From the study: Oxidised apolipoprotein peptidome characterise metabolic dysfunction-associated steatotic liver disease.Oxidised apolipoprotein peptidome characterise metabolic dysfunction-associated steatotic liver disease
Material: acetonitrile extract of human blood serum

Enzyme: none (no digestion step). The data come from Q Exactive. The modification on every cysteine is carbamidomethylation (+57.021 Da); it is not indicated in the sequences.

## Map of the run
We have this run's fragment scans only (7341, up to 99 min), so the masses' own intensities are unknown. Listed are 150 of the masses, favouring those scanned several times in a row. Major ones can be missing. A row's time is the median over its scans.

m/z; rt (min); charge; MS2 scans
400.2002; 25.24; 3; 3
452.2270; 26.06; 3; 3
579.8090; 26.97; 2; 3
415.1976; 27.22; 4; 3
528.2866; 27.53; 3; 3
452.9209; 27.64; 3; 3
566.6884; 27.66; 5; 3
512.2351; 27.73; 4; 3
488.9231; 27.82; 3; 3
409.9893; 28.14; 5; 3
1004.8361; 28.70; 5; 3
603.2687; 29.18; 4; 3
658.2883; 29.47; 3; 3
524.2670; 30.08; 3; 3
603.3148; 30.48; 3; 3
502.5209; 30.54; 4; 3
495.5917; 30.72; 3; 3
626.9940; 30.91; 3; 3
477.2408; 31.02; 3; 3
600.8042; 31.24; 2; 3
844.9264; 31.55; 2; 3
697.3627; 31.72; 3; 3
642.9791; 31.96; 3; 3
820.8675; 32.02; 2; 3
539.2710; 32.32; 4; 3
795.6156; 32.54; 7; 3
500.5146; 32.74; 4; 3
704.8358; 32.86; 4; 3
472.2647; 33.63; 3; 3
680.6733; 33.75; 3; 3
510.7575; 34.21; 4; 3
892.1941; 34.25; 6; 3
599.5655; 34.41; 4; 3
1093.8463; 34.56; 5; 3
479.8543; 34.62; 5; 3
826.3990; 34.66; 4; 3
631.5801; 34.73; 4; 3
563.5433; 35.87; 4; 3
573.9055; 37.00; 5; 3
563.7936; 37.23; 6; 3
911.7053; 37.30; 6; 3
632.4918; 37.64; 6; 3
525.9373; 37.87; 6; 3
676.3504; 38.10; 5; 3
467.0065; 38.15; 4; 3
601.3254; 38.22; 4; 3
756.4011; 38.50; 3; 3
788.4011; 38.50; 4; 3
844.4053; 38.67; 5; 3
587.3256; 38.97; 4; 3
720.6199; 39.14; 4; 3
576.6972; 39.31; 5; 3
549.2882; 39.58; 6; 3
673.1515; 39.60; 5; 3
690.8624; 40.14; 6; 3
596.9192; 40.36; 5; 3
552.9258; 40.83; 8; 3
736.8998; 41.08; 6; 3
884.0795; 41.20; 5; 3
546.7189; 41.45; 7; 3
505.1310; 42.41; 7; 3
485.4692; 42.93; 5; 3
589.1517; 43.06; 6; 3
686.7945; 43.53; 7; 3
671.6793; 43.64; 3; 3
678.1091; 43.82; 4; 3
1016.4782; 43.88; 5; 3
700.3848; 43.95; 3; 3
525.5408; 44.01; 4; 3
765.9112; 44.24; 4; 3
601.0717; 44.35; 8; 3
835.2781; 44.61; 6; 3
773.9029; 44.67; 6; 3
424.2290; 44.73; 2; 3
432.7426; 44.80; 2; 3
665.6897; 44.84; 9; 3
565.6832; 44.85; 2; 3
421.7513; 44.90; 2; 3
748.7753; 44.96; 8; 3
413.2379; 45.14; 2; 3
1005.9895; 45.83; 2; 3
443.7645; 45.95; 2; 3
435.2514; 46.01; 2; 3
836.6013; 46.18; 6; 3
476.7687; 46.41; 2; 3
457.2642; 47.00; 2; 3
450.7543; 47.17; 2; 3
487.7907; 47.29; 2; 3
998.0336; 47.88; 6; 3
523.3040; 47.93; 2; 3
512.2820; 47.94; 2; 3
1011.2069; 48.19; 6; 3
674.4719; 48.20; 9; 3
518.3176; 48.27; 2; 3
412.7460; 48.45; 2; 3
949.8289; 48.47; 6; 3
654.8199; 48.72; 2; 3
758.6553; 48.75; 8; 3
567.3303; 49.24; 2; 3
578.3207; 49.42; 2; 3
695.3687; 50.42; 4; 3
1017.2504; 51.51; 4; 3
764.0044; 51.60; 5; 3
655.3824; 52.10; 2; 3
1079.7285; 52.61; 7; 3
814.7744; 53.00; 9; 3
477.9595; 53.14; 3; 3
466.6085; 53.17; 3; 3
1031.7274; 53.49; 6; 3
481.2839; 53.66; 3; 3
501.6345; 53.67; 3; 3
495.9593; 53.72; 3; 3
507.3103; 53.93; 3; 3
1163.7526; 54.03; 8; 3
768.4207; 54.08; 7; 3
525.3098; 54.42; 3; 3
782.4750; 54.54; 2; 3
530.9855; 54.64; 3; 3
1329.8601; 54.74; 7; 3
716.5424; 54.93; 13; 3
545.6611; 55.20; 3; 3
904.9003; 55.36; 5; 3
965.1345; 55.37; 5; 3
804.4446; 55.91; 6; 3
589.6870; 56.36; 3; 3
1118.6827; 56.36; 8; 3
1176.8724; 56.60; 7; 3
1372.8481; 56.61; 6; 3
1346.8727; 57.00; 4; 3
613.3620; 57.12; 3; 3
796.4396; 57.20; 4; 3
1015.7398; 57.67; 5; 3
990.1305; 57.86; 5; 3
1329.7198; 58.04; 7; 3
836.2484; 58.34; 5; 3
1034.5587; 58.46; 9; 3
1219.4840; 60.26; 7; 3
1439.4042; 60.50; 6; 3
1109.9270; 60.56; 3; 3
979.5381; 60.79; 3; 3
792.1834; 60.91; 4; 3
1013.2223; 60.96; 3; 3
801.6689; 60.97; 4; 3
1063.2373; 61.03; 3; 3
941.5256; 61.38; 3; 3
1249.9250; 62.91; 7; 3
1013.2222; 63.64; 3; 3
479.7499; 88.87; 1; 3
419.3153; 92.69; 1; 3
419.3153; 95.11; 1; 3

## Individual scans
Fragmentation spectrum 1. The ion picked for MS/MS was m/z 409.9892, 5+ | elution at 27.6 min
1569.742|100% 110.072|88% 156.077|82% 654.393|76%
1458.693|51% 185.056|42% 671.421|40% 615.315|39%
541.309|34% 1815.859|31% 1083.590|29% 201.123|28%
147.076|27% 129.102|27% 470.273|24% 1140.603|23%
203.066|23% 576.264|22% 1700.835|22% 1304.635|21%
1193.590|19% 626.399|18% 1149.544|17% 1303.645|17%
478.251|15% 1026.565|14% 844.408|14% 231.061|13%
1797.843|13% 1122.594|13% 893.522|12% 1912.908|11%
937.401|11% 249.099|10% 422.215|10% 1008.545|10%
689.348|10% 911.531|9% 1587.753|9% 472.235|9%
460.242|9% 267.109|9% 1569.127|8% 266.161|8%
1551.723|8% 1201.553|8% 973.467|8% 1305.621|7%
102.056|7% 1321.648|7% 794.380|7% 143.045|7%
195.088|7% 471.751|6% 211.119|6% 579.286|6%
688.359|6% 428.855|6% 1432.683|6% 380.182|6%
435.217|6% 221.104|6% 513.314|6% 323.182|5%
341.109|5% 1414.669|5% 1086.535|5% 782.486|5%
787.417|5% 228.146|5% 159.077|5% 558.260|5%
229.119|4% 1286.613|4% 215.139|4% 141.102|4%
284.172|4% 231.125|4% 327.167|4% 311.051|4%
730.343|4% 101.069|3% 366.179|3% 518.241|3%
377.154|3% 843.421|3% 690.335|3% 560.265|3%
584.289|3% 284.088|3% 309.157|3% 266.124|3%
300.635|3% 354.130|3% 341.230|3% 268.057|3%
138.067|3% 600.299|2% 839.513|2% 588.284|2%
Labelled peaks:
ion	m/z
y1 +H	156.08
y2 +K	284.17
y3 2+ +H	211.12
y4 +G	478.25
y5 +H	615.32
y6 +D	730.34
y7 +L	843.42
y7 2+	422.22
y8 2+ +V	471.75
y11 +GGH	1193.59
y12 +Q	1321.65
y14 +EH	1587.75
y14 2+	794.38
y15 +L	1700.84
y16 +D	1815.86
b2 +DD	231.06
y1-H2O	138.07
y2-H2O	266.16
y4-H2O	460.24
y12-H2O	1303.65
y12-NH3	1304.64
y14-H2O	1569.74
y16-H2O	1797.84
a2	203.07
GH internal	195.09
DL-CO internal	201.12
DL internal	229.12
EH-H2O internal	249.10
HQ internal	266.12
EH internal	267.11
GHK internal	323.18
LDH internal	366.18
immonium E	102.06
immonium H	110.07
Sequence: DDDLEHQGGHVLDHGHKH (prob. 0.99)

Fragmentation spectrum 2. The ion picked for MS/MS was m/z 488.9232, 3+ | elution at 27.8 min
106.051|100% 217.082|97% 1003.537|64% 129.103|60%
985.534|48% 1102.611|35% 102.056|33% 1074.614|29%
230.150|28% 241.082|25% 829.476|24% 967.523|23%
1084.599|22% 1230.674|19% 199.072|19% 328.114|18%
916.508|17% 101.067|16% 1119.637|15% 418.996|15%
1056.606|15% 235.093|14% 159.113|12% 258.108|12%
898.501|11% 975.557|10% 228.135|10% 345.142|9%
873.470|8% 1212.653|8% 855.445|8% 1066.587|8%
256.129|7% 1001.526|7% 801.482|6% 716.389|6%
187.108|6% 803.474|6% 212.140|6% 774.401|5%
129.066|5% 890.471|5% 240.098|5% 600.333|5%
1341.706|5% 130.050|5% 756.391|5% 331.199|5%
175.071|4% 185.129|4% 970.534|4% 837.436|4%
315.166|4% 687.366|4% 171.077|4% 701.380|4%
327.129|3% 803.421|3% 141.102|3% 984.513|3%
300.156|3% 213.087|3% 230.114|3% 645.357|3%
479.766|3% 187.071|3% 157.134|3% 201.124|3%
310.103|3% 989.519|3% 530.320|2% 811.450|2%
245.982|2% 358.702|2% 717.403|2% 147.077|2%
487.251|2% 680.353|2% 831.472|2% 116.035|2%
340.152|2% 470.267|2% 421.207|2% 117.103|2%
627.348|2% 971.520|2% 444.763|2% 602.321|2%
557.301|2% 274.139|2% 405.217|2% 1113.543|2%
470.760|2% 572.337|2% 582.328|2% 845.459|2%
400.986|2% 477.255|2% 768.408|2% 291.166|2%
Labelled peaks:
ion	m/z
y1 +S	106.05
y2 +E	235.09
b2 +TK	230.15
b3 +T	331.20
b5 +AK	530.32
b6 +D	645.36
b7 +A	716.39
b7 2+	358.70
b8 +L	829.48
b9 +S	916.51
b10 +S	1003.54
b11 +V	1102.61
b12 +Q	1230.67
b13 2+ +E	680.35
y2-H2O	217.08
y3-H2O	345.14
b2-H2O	212.14
b6-H2O	627.35
b9-H2O	898.50
b10-H2O	985.53
b11-H2O	1084.60
b12-H2O	1212.65
b13-H2O	1341.71
a8	801.48
a11	1074.61
SS-CO internal	147.08
AL-CO internal	157.13
SV-CO internal	159.11
SS internal	175.07
AL internal	185.13
DA internal	187.07
SV internal	187.11
LS internal	201.12
VQ internal	228.14
QE-CO internal	230.11
QE-H2O internal	240.10
SSV-H2O internal	256.13
QE internal	258.11
SSV internal	274.14
DAL internal	300.16
AKD internal	315.17
immonium E	102.06
Sequence: TKTAKDALSSVQES (prob. 0.99)

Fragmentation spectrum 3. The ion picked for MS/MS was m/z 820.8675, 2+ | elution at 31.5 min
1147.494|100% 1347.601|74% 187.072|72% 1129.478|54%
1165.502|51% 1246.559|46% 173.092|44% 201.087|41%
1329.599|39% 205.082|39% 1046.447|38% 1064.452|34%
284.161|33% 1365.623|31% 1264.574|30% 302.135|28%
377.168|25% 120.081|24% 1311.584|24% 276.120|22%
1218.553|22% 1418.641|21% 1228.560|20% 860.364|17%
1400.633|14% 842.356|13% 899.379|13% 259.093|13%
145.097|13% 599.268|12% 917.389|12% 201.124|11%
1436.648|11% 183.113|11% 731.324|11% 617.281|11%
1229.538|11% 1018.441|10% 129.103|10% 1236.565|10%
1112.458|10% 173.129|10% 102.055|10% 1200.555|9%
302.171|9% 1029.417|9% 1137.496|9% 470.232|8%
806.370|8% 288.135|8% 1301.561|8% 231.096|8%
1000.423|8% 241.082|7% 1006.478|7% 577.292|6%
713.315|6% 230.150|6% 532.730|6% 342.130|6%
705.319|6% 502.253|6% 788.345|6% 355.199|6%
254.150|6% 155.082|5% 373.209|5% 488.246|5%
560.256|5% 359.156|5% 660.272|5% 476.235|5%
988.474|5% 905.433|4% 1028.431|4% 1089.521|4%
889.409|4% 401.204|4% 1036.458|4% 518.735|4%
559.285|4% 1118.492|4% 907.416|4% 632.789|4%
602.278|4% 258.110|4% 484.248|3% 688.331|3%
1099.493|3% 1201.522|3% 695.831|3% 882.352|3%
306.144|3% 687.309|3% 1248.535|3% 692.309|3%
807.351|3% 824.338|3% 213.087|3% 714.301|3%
Labelled peaks:
ion	m/z
y2 +EG	205.08
y3 +A	276.12
y4 +T	377.17
y5 +V	476.24
b2 +EE	259.09
b5 +TKE	617.28
b6 +N	731.32
b7 +E	860.36
b8 +G	917.39
b9 +F	1064.45
b9 2+	532.73
b10 +T	1165.50
b11 +V	1264.57
b11 2+	632.79
b12 +T	1365.62
b13 +A	1436.65
y2-H2O	187.07
y3-H2O	258.11
y4-H2O	359.16
b2-H2O	241.08
b3-H2O	342.13
b4-H2O	470.23
b5-H2O	599.27
b6-H2O	713.32
b6-NH3	714.30
b7-H2O	842.36
b8-H2O	899.38
b9-H2O	1046.45
b10-H2O	1147.49
b11-H2O	1246.56
b12-H2O	1347.60
b13-H2O	1418.64
a1	102.06
a2	231.10
a9	1036.46
TA-CO internal	145.10
TA-H2O internal	155.08
TA internal	173.09
TV-CO internal	173.13
TV-H2O internal	183.11
AE internal	201.09
TV internal	201.12
TK internal	230.15
TVT-H2O internal	284.16
GFT-H2O internal	288.14
TAE internal	302.14
TVT internal	302.17
GFT internal	306.14
TVTA internal	373.21
VTAE internal	401.20
immonium F	120.08
Sequence: EETKENEGFTVTAEG (prob. 0.99)

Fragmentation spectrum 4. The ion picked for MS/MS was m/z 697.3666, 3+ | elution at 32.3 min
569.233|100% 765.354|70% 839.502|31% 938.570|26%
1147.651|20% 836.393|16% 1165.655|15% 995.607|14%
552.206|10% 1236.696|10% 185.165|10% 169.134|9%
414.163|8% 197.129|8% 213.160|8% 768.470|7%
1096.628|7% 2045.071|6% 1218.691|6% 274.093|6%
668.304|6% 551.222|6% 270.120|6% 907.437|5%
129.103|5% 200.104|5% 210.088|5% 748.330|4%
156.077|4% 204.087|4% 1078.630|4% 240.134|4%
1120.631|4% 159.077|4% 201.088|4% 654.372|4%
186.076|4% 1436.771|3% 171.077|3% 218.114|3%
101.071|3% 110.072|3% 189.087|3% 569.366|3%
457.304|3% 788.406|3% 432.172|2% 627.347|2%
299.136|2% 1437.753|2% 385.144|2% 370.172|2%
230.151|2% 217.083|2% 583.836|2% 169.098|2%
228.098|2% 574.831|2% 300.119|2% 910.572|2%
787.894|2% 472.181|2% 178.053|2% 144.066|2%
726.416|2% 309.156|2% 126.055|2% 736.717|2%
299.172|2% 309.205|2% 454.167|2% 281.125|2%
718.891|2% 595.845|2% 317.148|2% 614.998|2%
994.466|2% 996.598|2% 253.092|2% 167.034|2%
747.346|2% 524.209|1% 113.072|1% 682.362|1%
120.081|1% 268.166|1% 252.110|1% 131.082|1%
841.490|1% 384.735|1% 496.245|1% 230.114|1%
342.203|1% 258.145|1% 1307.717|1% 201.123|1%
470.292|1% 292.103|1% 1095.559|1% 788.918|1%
Labelled peaks:
ion	m/z
y1 +H	156.08
y2 +N	270.12
y3 +D	385.14
y4 +S	472.18
y5 +P	569.23
y6 +V	668.30
y7 +P	765.35
y8 +A	836.39
y9 +A	907.44
y10 +S	994.47
b2 +LV	213.16
b3 +E	342.20
b5 +KV	569.37
b7 +QA	768.47
b7 2+	384.74
b8 +A	839.50
b9 +V	938.57
b11 +GT	1096.63
y2-H2O	252.11
y2-NH3	253.09
y4-H2O	454.17
y5-H2O	551.22
y5-NH3	552.21
y7-H2O	747.35
y7-NH3	748.33
b11-H2O	1078.63
b12-H2O	1165.66
b13-H2O	1236.70
b14-H2O 2+	654.37
a2	185.17
a9	910.57
GT-CO internal	131.08
GT internal	159.08
AP internal	169.10
PV-CO internal	169.13
TS-H2O internal	171.08
TS internal	189.09
PV internal	197.13
QA internal	200.10
SAA internal	230.11
EK-CO internal	230.15
AAP internal	240.13
EK internal	258.15
APV internal	268.17
VQA internal	299.17
PSD internal	300.12
GTSA internal	317.15
PSDN internal	414.16
PVPSD internal	496.25
immonium Q	101.07
immonium H	110.07
Sequence: LVEKVQAAVGTSAAPVPSDNH (prob. 0.99)

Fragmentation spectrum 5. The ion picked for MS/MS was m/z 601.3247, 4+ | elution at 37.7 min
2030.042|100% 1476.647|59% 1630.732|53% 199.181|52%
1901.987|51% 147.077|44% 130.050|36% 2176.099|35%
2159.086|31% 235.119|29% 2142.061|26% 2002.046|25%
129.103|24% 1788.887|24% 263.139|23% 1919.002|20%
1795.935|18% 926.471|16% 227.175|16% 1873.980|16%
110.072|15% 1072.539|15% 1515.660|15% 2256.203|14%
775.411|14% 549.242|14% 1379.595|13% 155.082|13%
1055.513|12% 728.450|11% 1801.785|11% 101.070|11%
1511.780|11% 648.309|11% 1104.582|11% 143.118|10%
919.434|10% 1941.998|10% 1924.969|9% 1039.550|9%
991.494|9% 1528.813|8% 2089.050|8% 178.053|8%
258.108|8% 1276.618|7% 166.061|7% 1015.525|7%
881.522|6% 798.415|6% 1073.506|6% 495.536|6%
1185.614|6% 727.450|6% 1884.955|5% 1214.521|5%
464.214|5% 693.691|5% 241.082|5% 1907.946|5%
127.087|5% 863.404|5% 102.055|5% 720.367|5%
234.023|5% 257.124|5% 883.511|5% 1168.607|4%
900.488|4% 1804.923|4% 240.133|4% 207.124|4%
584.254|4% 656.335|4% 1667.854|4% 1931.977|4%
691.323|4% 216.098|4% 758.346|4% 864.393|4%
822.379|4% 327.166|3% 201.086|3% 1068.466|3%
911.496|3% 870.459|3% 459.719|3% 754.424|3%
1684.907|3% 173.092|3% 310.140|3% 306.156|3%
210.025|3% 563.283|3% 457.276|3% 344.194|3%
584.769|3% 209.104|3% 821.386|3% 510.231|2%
Labelled peaks:
ion	m/z
y1 +Q	147.08
y7	900.49
y8 +D	1015.53
y9 +G	1072.54
y10 +I	1185.61
y13 +SQK	1528.81
y17	1942.00
y18 3+ +H	693.69
y19 +P	2176.10
b2 +LL	227.18
b7	775.41
b20	2256.20
y1-NH3	130.05
y2-H2O	257.12
y2-NH3	258.11
y5-NH3	656.34
y9-NH3	1055.51
y10-NH3	1168.61
y13-NH3	1511.78
y15-NH3 2+	870.46
y17-NH3	1924.97
y19-NH3	2159.09
a2	199.18
PHA internal	306.16
SQK internal	344.19
SQKI internal	457.28
PHANE internal	549.24
PHANEV internal	648.31
immonium Q	101.07
immonium E	102.06
immonium H	110.07
Sequence: LLPHANEVSQKIGDNLRELQQ (prob. 0.99)

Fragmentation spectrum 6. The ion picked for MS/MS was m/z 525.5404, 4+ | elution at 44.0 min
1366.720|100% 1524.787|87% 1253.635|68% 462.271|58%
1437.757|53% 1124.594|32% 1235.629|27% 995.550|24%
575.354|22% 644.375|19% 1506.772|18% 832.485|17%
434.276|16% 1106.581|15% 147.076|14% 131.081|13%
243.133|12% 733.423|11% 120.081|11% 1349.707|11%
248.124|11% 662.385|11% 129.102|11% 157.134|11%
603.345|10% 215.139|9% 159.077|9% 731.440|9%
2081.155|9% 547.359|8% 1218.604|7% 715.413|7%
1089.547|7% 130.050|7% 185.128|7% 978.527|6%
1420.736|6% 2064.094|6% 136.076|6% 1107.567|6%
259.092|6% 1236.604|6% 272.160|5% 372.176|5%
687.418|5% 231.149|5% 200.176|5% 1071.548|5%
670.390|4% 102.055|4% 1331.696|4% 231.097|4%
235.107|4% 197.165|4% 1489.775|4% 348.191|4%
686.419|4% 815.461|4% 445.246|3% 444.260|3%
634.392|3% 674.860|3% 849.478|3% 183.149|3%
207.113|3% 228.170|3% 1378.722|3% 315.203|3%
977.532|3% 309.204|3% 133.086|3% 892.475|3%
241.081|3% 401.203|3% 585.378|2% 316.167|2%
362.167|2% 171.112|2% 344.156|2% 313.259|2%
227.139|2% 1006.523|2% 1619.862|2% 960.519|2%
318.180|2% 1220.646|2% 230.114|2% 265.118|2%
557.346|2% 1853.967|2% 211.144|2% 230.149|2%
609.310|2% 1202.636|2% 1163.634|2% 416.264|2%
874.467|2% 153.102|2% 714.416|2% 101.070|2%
Labelled peaks:
ion	m/z
y1 +Q	147.08
y2 +T	248.12
y3 +N	362.17
y5 +KL	603.35
y6 +K	731.44
y7 +T	832.49
y8 +Y	995.55
y9 +E	1124.59
y10 +E	1253.64
y11 +L	1366.72
y12 +A	1437.76
y13 +S	1524.79
b2 +KV	228.17
b3 +S	315.20
b4 +F	462.27
b5 +L	575.35
b6 +S	662.39
b7 +A	733.42
y1-NH3	130.05
y2-H2O	230.11
y2-NH3	231.10
y3-H2O	344.16
y6-NH3	714.42
y7-NH3	815.46
y8-H2O	977.53
y8-NH3	978.53
y9-H2O	1106.58
y9-NH3	1107.57
y10-H2O	1235.63
y10-NH3	1236.60
y11-H2O 2+	674.86
y12-NH3	1420.74
y13-H2O	1506.77
y14-H2O	1619.86
y16-H2O	1853.97
b2-NH3	211.14
b4-H2O	444.26
b4-NH3	445.25
b5-H2O	557.35
b6-H2O	644.38
b7-H2O	715.41
a2	200.18
a4	434.28
a5	547.36
a6	634.39
SA-CO internal	131.08
AL-CO internal	157.13
SA internal	159.08
AL internal	185.13
SF-CO internal	207.11
LE-CO internal	215.14
TK internal	230.15
SF internal	235.11
EE-H2O internal	241.08
LE internal	243.13
EE internal	259.09
YT internal	265.12
LSA internal	272.16
SFL internal	348.19
LEE internal	372.18
SALE internal	401.20
immonium Q	101.07
immonium E	102.06
immonium F	120.08
immonium Y	136.08
Sequence: KVSFLSALEEYTKKLNTQ (prob. 0.99)

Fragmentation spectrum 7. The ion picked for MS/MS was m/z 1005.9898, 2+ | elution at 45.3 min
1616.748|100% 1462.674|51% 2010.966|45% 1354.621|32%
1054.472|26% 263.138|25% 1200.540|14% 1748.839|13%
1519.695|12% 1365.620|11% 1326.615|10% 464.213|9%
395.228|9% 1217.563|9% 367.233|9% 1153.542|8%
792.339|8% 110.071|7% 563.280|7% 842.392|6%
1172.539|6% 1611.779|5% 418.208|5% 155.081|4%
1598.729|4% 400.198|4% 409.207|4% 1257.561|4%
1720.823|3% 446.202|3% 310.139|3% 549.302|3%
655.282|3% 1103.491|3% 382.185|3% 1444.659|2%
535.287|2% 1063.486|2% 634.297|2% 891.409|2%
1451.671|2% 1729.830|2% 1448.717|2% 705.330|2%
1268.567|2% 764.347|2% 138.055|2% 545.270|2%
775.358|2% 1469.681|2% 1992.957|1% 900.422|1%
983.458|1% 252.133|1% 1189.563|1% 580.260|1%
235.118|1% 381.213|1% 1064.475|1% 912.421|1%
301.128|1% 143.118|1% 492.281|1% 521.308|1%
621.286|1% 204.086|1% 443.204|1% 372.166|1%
Labelled peaks:
ion	m/z
y2 +PF	263.14
y3 +H	400.20
y5 +AY	634.30
y6 +A	705.33
y7 +H	842.39
y9 +PD	1054.47
y10 +V	1153.54
y11 +D	1268.57
y12 +P	1365.62
y13 +P	1462.67
y14 +G	1519.70
y15 +P	1616.75
y16 +L	1729.83
b4	395.23
b5 +P	492.28
b6 +G	549.30
b15	1448.72
b16 +Y	1611.78
b17 +H	1748.84
y3-H2O	382.19
y13-H2O	1444.66
y15-H2O	1598.73
a4	367.23
a6	521.31
precursor	2010.97
PG internal	155.08
HP internal	235.12
PGP internal	252.13
YH internal	301.13
PPD internal	310.14
AYH internal	372.17
PPDV internal	409.21
HAAY internal	443.20
PGPPD internal	464.21
PGPPDV internal	563.28
PPDVPD internal	621.29
PDHAAY internal	655.28
immonium H	110.07
Sequence: (pyro)-QLGLPGPPDVPDHAAYHPF (prob. 0.99)

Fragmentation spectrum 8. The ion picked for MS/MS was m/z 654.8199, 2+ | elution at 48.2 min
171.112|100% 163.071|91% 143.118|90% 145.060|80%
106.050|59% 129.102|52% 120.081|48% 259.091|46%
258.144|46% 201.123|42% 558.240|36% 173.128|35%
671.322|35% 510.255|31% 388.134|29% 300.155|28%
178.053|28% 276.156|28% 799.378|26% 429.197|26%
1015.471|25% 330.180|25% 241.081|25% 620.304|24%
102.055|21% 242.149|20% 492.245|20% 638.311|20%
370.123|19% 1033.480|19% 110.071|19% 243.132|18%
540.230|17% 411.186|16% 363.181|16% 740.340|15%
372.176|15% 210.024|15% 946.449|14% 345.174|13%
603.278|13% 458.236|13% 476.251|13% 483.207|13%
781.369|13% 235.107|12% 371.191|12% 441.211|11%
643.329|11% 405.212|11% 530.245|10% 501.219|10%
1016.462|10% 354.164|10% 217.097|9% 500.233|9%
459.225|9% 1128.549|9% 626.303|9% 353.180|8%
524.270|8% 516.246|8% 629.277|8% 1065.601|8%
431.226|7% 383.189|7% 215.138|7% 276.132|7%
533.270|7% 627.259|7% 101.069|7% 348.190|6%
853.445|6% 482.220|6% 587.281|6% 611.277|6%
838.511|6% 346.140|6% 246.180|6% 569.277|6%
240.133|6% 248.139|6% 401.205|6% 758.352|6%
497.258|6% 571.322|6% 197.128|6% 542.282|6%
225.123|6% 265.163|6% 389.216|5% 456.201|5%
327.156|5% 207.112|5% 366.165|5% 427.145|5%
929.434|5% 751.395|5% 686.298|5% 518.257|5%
Labelled peaks:
ion	m/z
y1 +S	106.05
y2 +G	163.07
y3 +L	276.16
y5 +FS	510.26
y6 +Q	638.31
y7 +L	751.40
b2 +GL	171.11
b3 +E	300.16
b4 +E	429.20
b5 +E	558.24
b6 +L	671.32
b7 +Q	799.38
b8 +F	946.45
b9 +S	1033.48
y2-H2O	145.06
y3-H2O	258.14
y4-H2O	345.17
y5-H2O	492.25
y6-H2O	620.30
b4-H2O	411.19
b5-H2O	540.23
b7-H2O	781.37
b9-H2O	1015.47
b9-NH3	1016.46
b10-H2O	1128.55
a2	143.12
a4	401.21
a5	530.25
a6	643.33
SL-CO internal	173.13
SL internal	201.12
FS-CO internal	207.11
LE-CO internal	215.14
FS-H2O internal	217.10
LE-H2O internal	225.12
FS internal	235.11
EE-H2O internal	241.08
LQ internal	242.15
LE internal	243.13
QF-CO internal	248.14
EE internal	259.09
QF internal	276.13
FSL-H2O internal	330.18
FSL internal	348.19
ELQ-H2O internal	353.18
LEE-H2O internal	354.16
EEE-H2O internal	370.12
ELQ internal	371.19
LEE internal	372.18
EEE internal	388.13
LQF internal	389.22
FSLG internal	405.21
LQFS internal	476.25
EELQ internal	500.23
LEEE internal	501.22
ELQF internal	518.26
immonium E	102.06
immonium F	120.08
Sequence: GLEEELQFSLGS (prob. 0.99)

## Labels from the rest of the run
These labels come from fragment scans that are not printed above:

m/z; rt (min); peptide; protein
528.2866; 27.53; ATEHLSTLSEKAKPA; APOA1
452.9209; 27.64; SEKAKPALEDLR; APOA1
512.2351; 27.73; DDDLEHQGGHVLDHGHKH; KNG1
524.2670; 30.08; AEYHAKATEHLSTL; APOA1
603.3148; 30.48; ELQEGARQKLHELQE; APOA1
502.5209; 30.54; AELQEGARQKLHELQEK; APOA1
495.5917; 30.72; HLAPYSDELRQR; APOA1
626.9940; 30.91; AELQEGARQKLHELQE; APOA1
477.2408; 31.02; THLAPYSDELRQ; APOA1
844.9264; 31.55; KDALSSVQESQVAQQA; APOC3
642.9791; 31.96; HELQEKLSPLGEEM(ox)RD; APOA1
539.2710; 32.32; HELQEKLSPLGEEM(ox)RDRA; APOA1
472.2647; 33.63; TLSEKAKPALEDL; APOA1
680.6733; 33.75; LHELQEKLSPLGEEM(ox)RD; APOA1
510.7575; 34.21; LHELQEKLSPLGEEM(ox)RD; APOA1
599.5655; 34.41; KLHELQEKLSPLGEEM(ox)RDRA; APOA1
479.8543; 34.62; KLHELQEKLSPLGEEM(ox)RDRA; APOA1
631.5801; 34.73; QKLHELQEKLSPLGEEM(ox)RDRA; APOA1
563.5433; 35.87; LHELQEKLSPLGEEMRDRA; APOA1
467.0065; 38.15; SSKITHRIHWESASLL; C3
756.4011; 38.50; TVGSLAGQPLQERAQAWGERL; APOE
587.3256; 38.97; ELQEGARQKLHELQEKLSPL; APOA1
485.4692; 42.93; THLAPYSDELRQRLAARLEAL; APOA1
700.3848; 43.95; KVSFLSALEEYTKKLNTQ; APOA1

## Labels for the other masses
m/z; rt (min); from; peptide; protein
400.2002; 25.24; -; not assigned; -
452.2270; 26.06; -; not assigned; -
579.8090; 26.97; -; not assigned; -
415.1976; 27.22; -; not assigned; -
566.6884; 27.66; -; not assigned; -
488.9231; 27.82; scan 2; TKTAKDALSSVQES; APOC3
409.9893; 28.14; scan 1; DDDLEHQGGHVLDHGHKH; KNG1
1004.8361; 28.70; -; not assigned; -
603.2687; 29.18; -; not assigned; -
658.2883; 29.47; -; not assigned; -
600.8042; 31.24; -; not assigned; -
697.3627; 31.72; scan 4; LVEKVQAAVGTSAAPVPSDNH; APOE
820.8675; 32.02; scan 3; EETKENEGFTVTAEG; C3
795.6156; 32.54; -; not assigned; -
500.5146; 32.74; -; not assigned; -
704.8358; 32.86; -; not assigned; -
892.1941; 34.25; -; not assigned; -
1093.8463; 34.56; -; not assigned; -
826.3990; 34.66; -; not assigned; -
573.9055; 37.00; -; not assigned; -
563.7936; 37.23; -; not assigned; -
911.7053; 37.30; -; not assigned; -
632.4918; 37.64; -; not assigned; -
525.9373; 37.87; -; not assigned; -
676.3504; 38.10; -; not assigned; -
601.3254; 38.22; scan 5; LLPHANEVSQKIGDNLRELQQ; APOA4
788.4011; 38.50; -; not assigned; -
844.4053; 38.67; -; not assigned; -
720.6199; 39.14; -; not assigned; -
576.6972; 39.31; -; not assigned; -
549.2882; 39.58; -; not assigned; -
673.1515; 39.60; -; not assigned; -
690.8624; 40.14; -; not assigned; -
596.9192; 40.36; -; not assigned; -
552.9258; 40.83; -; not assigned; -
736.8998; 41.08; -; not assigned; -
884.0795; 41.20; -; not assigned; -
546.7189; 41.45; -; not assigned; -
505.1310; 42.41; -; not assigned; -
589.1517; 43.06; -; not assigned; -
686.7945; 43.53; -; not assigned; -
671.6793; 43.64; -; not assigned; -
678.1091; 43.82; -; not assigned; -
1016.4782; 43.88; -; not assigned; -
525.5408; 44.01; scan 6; KVSFLSALEEYTKKLNTQ; APOA1
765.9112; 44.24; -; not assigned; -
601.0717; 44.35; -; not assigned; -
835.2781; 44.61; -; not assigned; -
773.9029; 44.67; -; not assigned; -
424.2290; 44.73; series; probably an ethoxylated polymer, in a series with steps of C2H4O; -
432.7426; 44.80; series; probably an ethoxylated polymer, in a series with steps of C2H4O; -
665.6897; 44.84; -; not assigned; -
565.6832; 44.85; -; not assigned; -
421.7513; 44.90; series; probably an ethoxylated polymer, in a series with steps of C2H4O; -
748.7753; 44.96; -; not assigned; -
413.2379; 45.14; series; probably an ethoxylated polymer, in a series with steps of C2H4O; -
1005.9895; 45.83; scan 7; (pyro)-QLGLPGPPDVPDHAAYHPF; ITIH4
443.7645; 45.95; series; probably an ethoxylated polymer, in a series with steps of C2H4O; -
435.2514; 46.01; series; probably an ethoxylated polymer, in a series with steps of C2H4O; -
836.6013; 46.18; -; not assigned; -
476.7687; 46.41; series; probably an ethoxylated polymer, in a series with steps of C2H4O; -
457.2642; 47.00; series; probably an ethoxylated polymer, in a series with steps of C2H4O; -
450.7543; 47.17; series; probably an ethoxylated polymer, in a series with steps of C2H4O; -
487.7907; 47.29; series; probably an ethoxylated polymer, in a series with steps of C2H4O; -
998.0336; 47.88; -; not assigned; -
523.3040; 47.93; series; probably an ethoxylated polymer, in a series with steps of C2H4O; -
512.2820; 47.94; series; probably an ethoxylated polymer, in a series with steps of C2H4O; -
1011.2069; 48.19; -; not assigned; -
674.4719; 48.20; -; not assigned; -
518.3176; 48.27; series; probably an ethoxylated polymer, in a series with steps of C2H4O; -
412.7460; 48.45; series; probably an ethoxylated polymer, in a series with steps of C2H4O; -
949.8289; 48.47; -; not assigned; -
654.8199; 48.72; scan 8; GLEEELQFSLGS; C4A (or a close relative)
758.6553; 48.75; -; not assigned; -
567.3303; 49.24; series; probably an ethoxylated polymer, in a series with steps of C2H4O; -
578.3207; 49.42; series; probably an ethoxylated polymer, in a series with steps of C2H4O; -
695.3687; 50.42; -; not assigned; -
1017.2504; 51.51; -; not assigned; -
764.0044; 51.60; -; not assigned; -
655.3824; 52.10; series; probably an ethoxylated polymer, in a series with steps of C2H4O; -
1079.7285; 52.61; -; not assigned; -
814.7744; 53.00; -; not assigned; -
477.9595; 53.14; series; probably an ethoxylated polymer, in a series with steps of C2H4O; -
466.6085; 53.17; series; probably an ethoxylated polymer, in a series with steps of C2H4O; -
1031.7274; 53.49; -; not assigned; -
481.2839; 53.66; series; probably an ethoxylated polymer, in a series with steps of C2H4O; -
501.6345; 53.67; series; probably an ethoxylated polymer, in a series with steps of C2H4O; -
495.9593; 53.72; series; probably an ethoxylated polymer, in a series with steps of C2H4O; -
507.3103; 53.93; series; probably an ethoxylated polymer, in a series with steps of C2H4O; -
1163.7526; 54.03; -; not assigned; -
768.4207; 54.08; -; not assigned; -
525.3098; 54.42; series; probably an ethoxylated polymer, in a series with steps of C2H4O; -
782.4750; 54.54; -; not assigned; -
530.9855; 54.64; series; probably an ethoxylated polymer, in a series with steps of C2H4O; -
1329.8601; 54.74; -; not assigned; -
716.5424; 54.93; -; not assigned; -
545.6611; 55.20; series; probably an ethoxylated polymer, in a series with steps of C2H4O; -
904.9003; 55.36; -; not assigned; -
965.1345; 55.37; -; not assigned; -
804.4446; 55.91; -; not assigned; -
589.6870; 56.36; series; probably an ethoxylated polymer, in a series with steps of C2H4O; -
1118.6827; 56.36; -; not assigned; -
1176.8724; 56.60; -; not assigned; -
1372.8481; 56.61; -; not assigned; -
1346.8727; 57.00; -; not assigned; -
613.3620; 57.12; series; probably an ethoxylated polymer, in a series with steps of C2H4O; -
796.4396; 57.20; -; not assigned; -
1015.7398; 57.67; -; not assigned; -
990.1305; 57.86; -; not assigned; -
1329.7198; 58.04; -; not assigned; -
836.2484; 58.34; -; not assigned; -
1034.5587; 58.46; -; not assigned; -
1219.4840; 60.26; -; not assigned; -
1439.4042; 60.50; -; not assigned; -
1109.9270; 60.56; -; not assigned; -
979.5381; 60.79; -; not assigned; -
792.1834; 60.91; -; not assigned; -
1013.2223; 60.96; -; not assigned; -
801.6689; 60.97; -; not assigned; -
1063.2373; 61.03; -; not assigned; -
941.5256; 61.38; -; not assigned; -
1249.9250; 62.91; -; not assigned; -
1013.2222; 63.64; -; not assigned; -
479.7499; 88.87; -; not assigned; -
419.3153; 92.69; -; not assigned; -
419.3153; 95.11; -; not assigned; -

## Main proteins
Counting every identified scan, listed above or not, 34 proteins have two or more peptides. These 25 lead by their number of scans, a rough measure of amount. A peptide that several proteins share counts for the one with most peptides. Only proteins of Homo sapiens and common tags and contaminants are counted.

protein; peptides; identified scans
Apolipoprotein A-I (APOA1, P02647); 145; 400
Apolipoprotein A-IV (APOA4, P06727); 130; 219
Apolipoprotein E (APOE, P02649); 58; 85
Apolipoprotein C-III (APOC3, P02656); 38; 63
Complement C4-A (C4A, P0C0L4) (or a close relative); 31; 63
Inter-alpha-trypsin inhibitor heavy chain H4 (ITIH4, Q14624); 25; 45
Complement C3 (C3, P01024); 25; 42
Fibrinogen alpha chain (FGA, P02671); 27; 41
Kininogen-1 (KNG1, P01042); 13; 39
Apolipoprotein C-I (APOC1, P02654); 18; 31
Transthyretin (TTR, P02766); 16; 18
Apolipoprotein A-II (APOA2, P02652); 15; 18
Apolipoprotein C-II (APOC2, P02655); 16; 17
Apolipoprotein C-IV (APOC4, P55056); 7; 17
Alpha-1-antitrypsin (SERPINA1, P01009); 11; 13
Prothrombin (F2, P00734); 9; 11
Clusterin (CLU, P10909); 8; 10
Apolipoprotein B-100 (APOB, P04114); 9; 9
Thymosin beta-4 (TMSB4X, P62328); 7; 9
Serglycin (SRGN, P10124); 7; 8
Inter-alpha-trypsin inhibitor heavy chain H2 (ITIH2, P19823); 5; 6
Apolipoprotein F (APOF, Q13790); 4; 6
Apolipoprotein L1 (APOL1, O14791); 4; 6
Vitronectin (VTN, P04004); 4; 5
Complement C1r subcomponent (C1R, P00736); 2; 5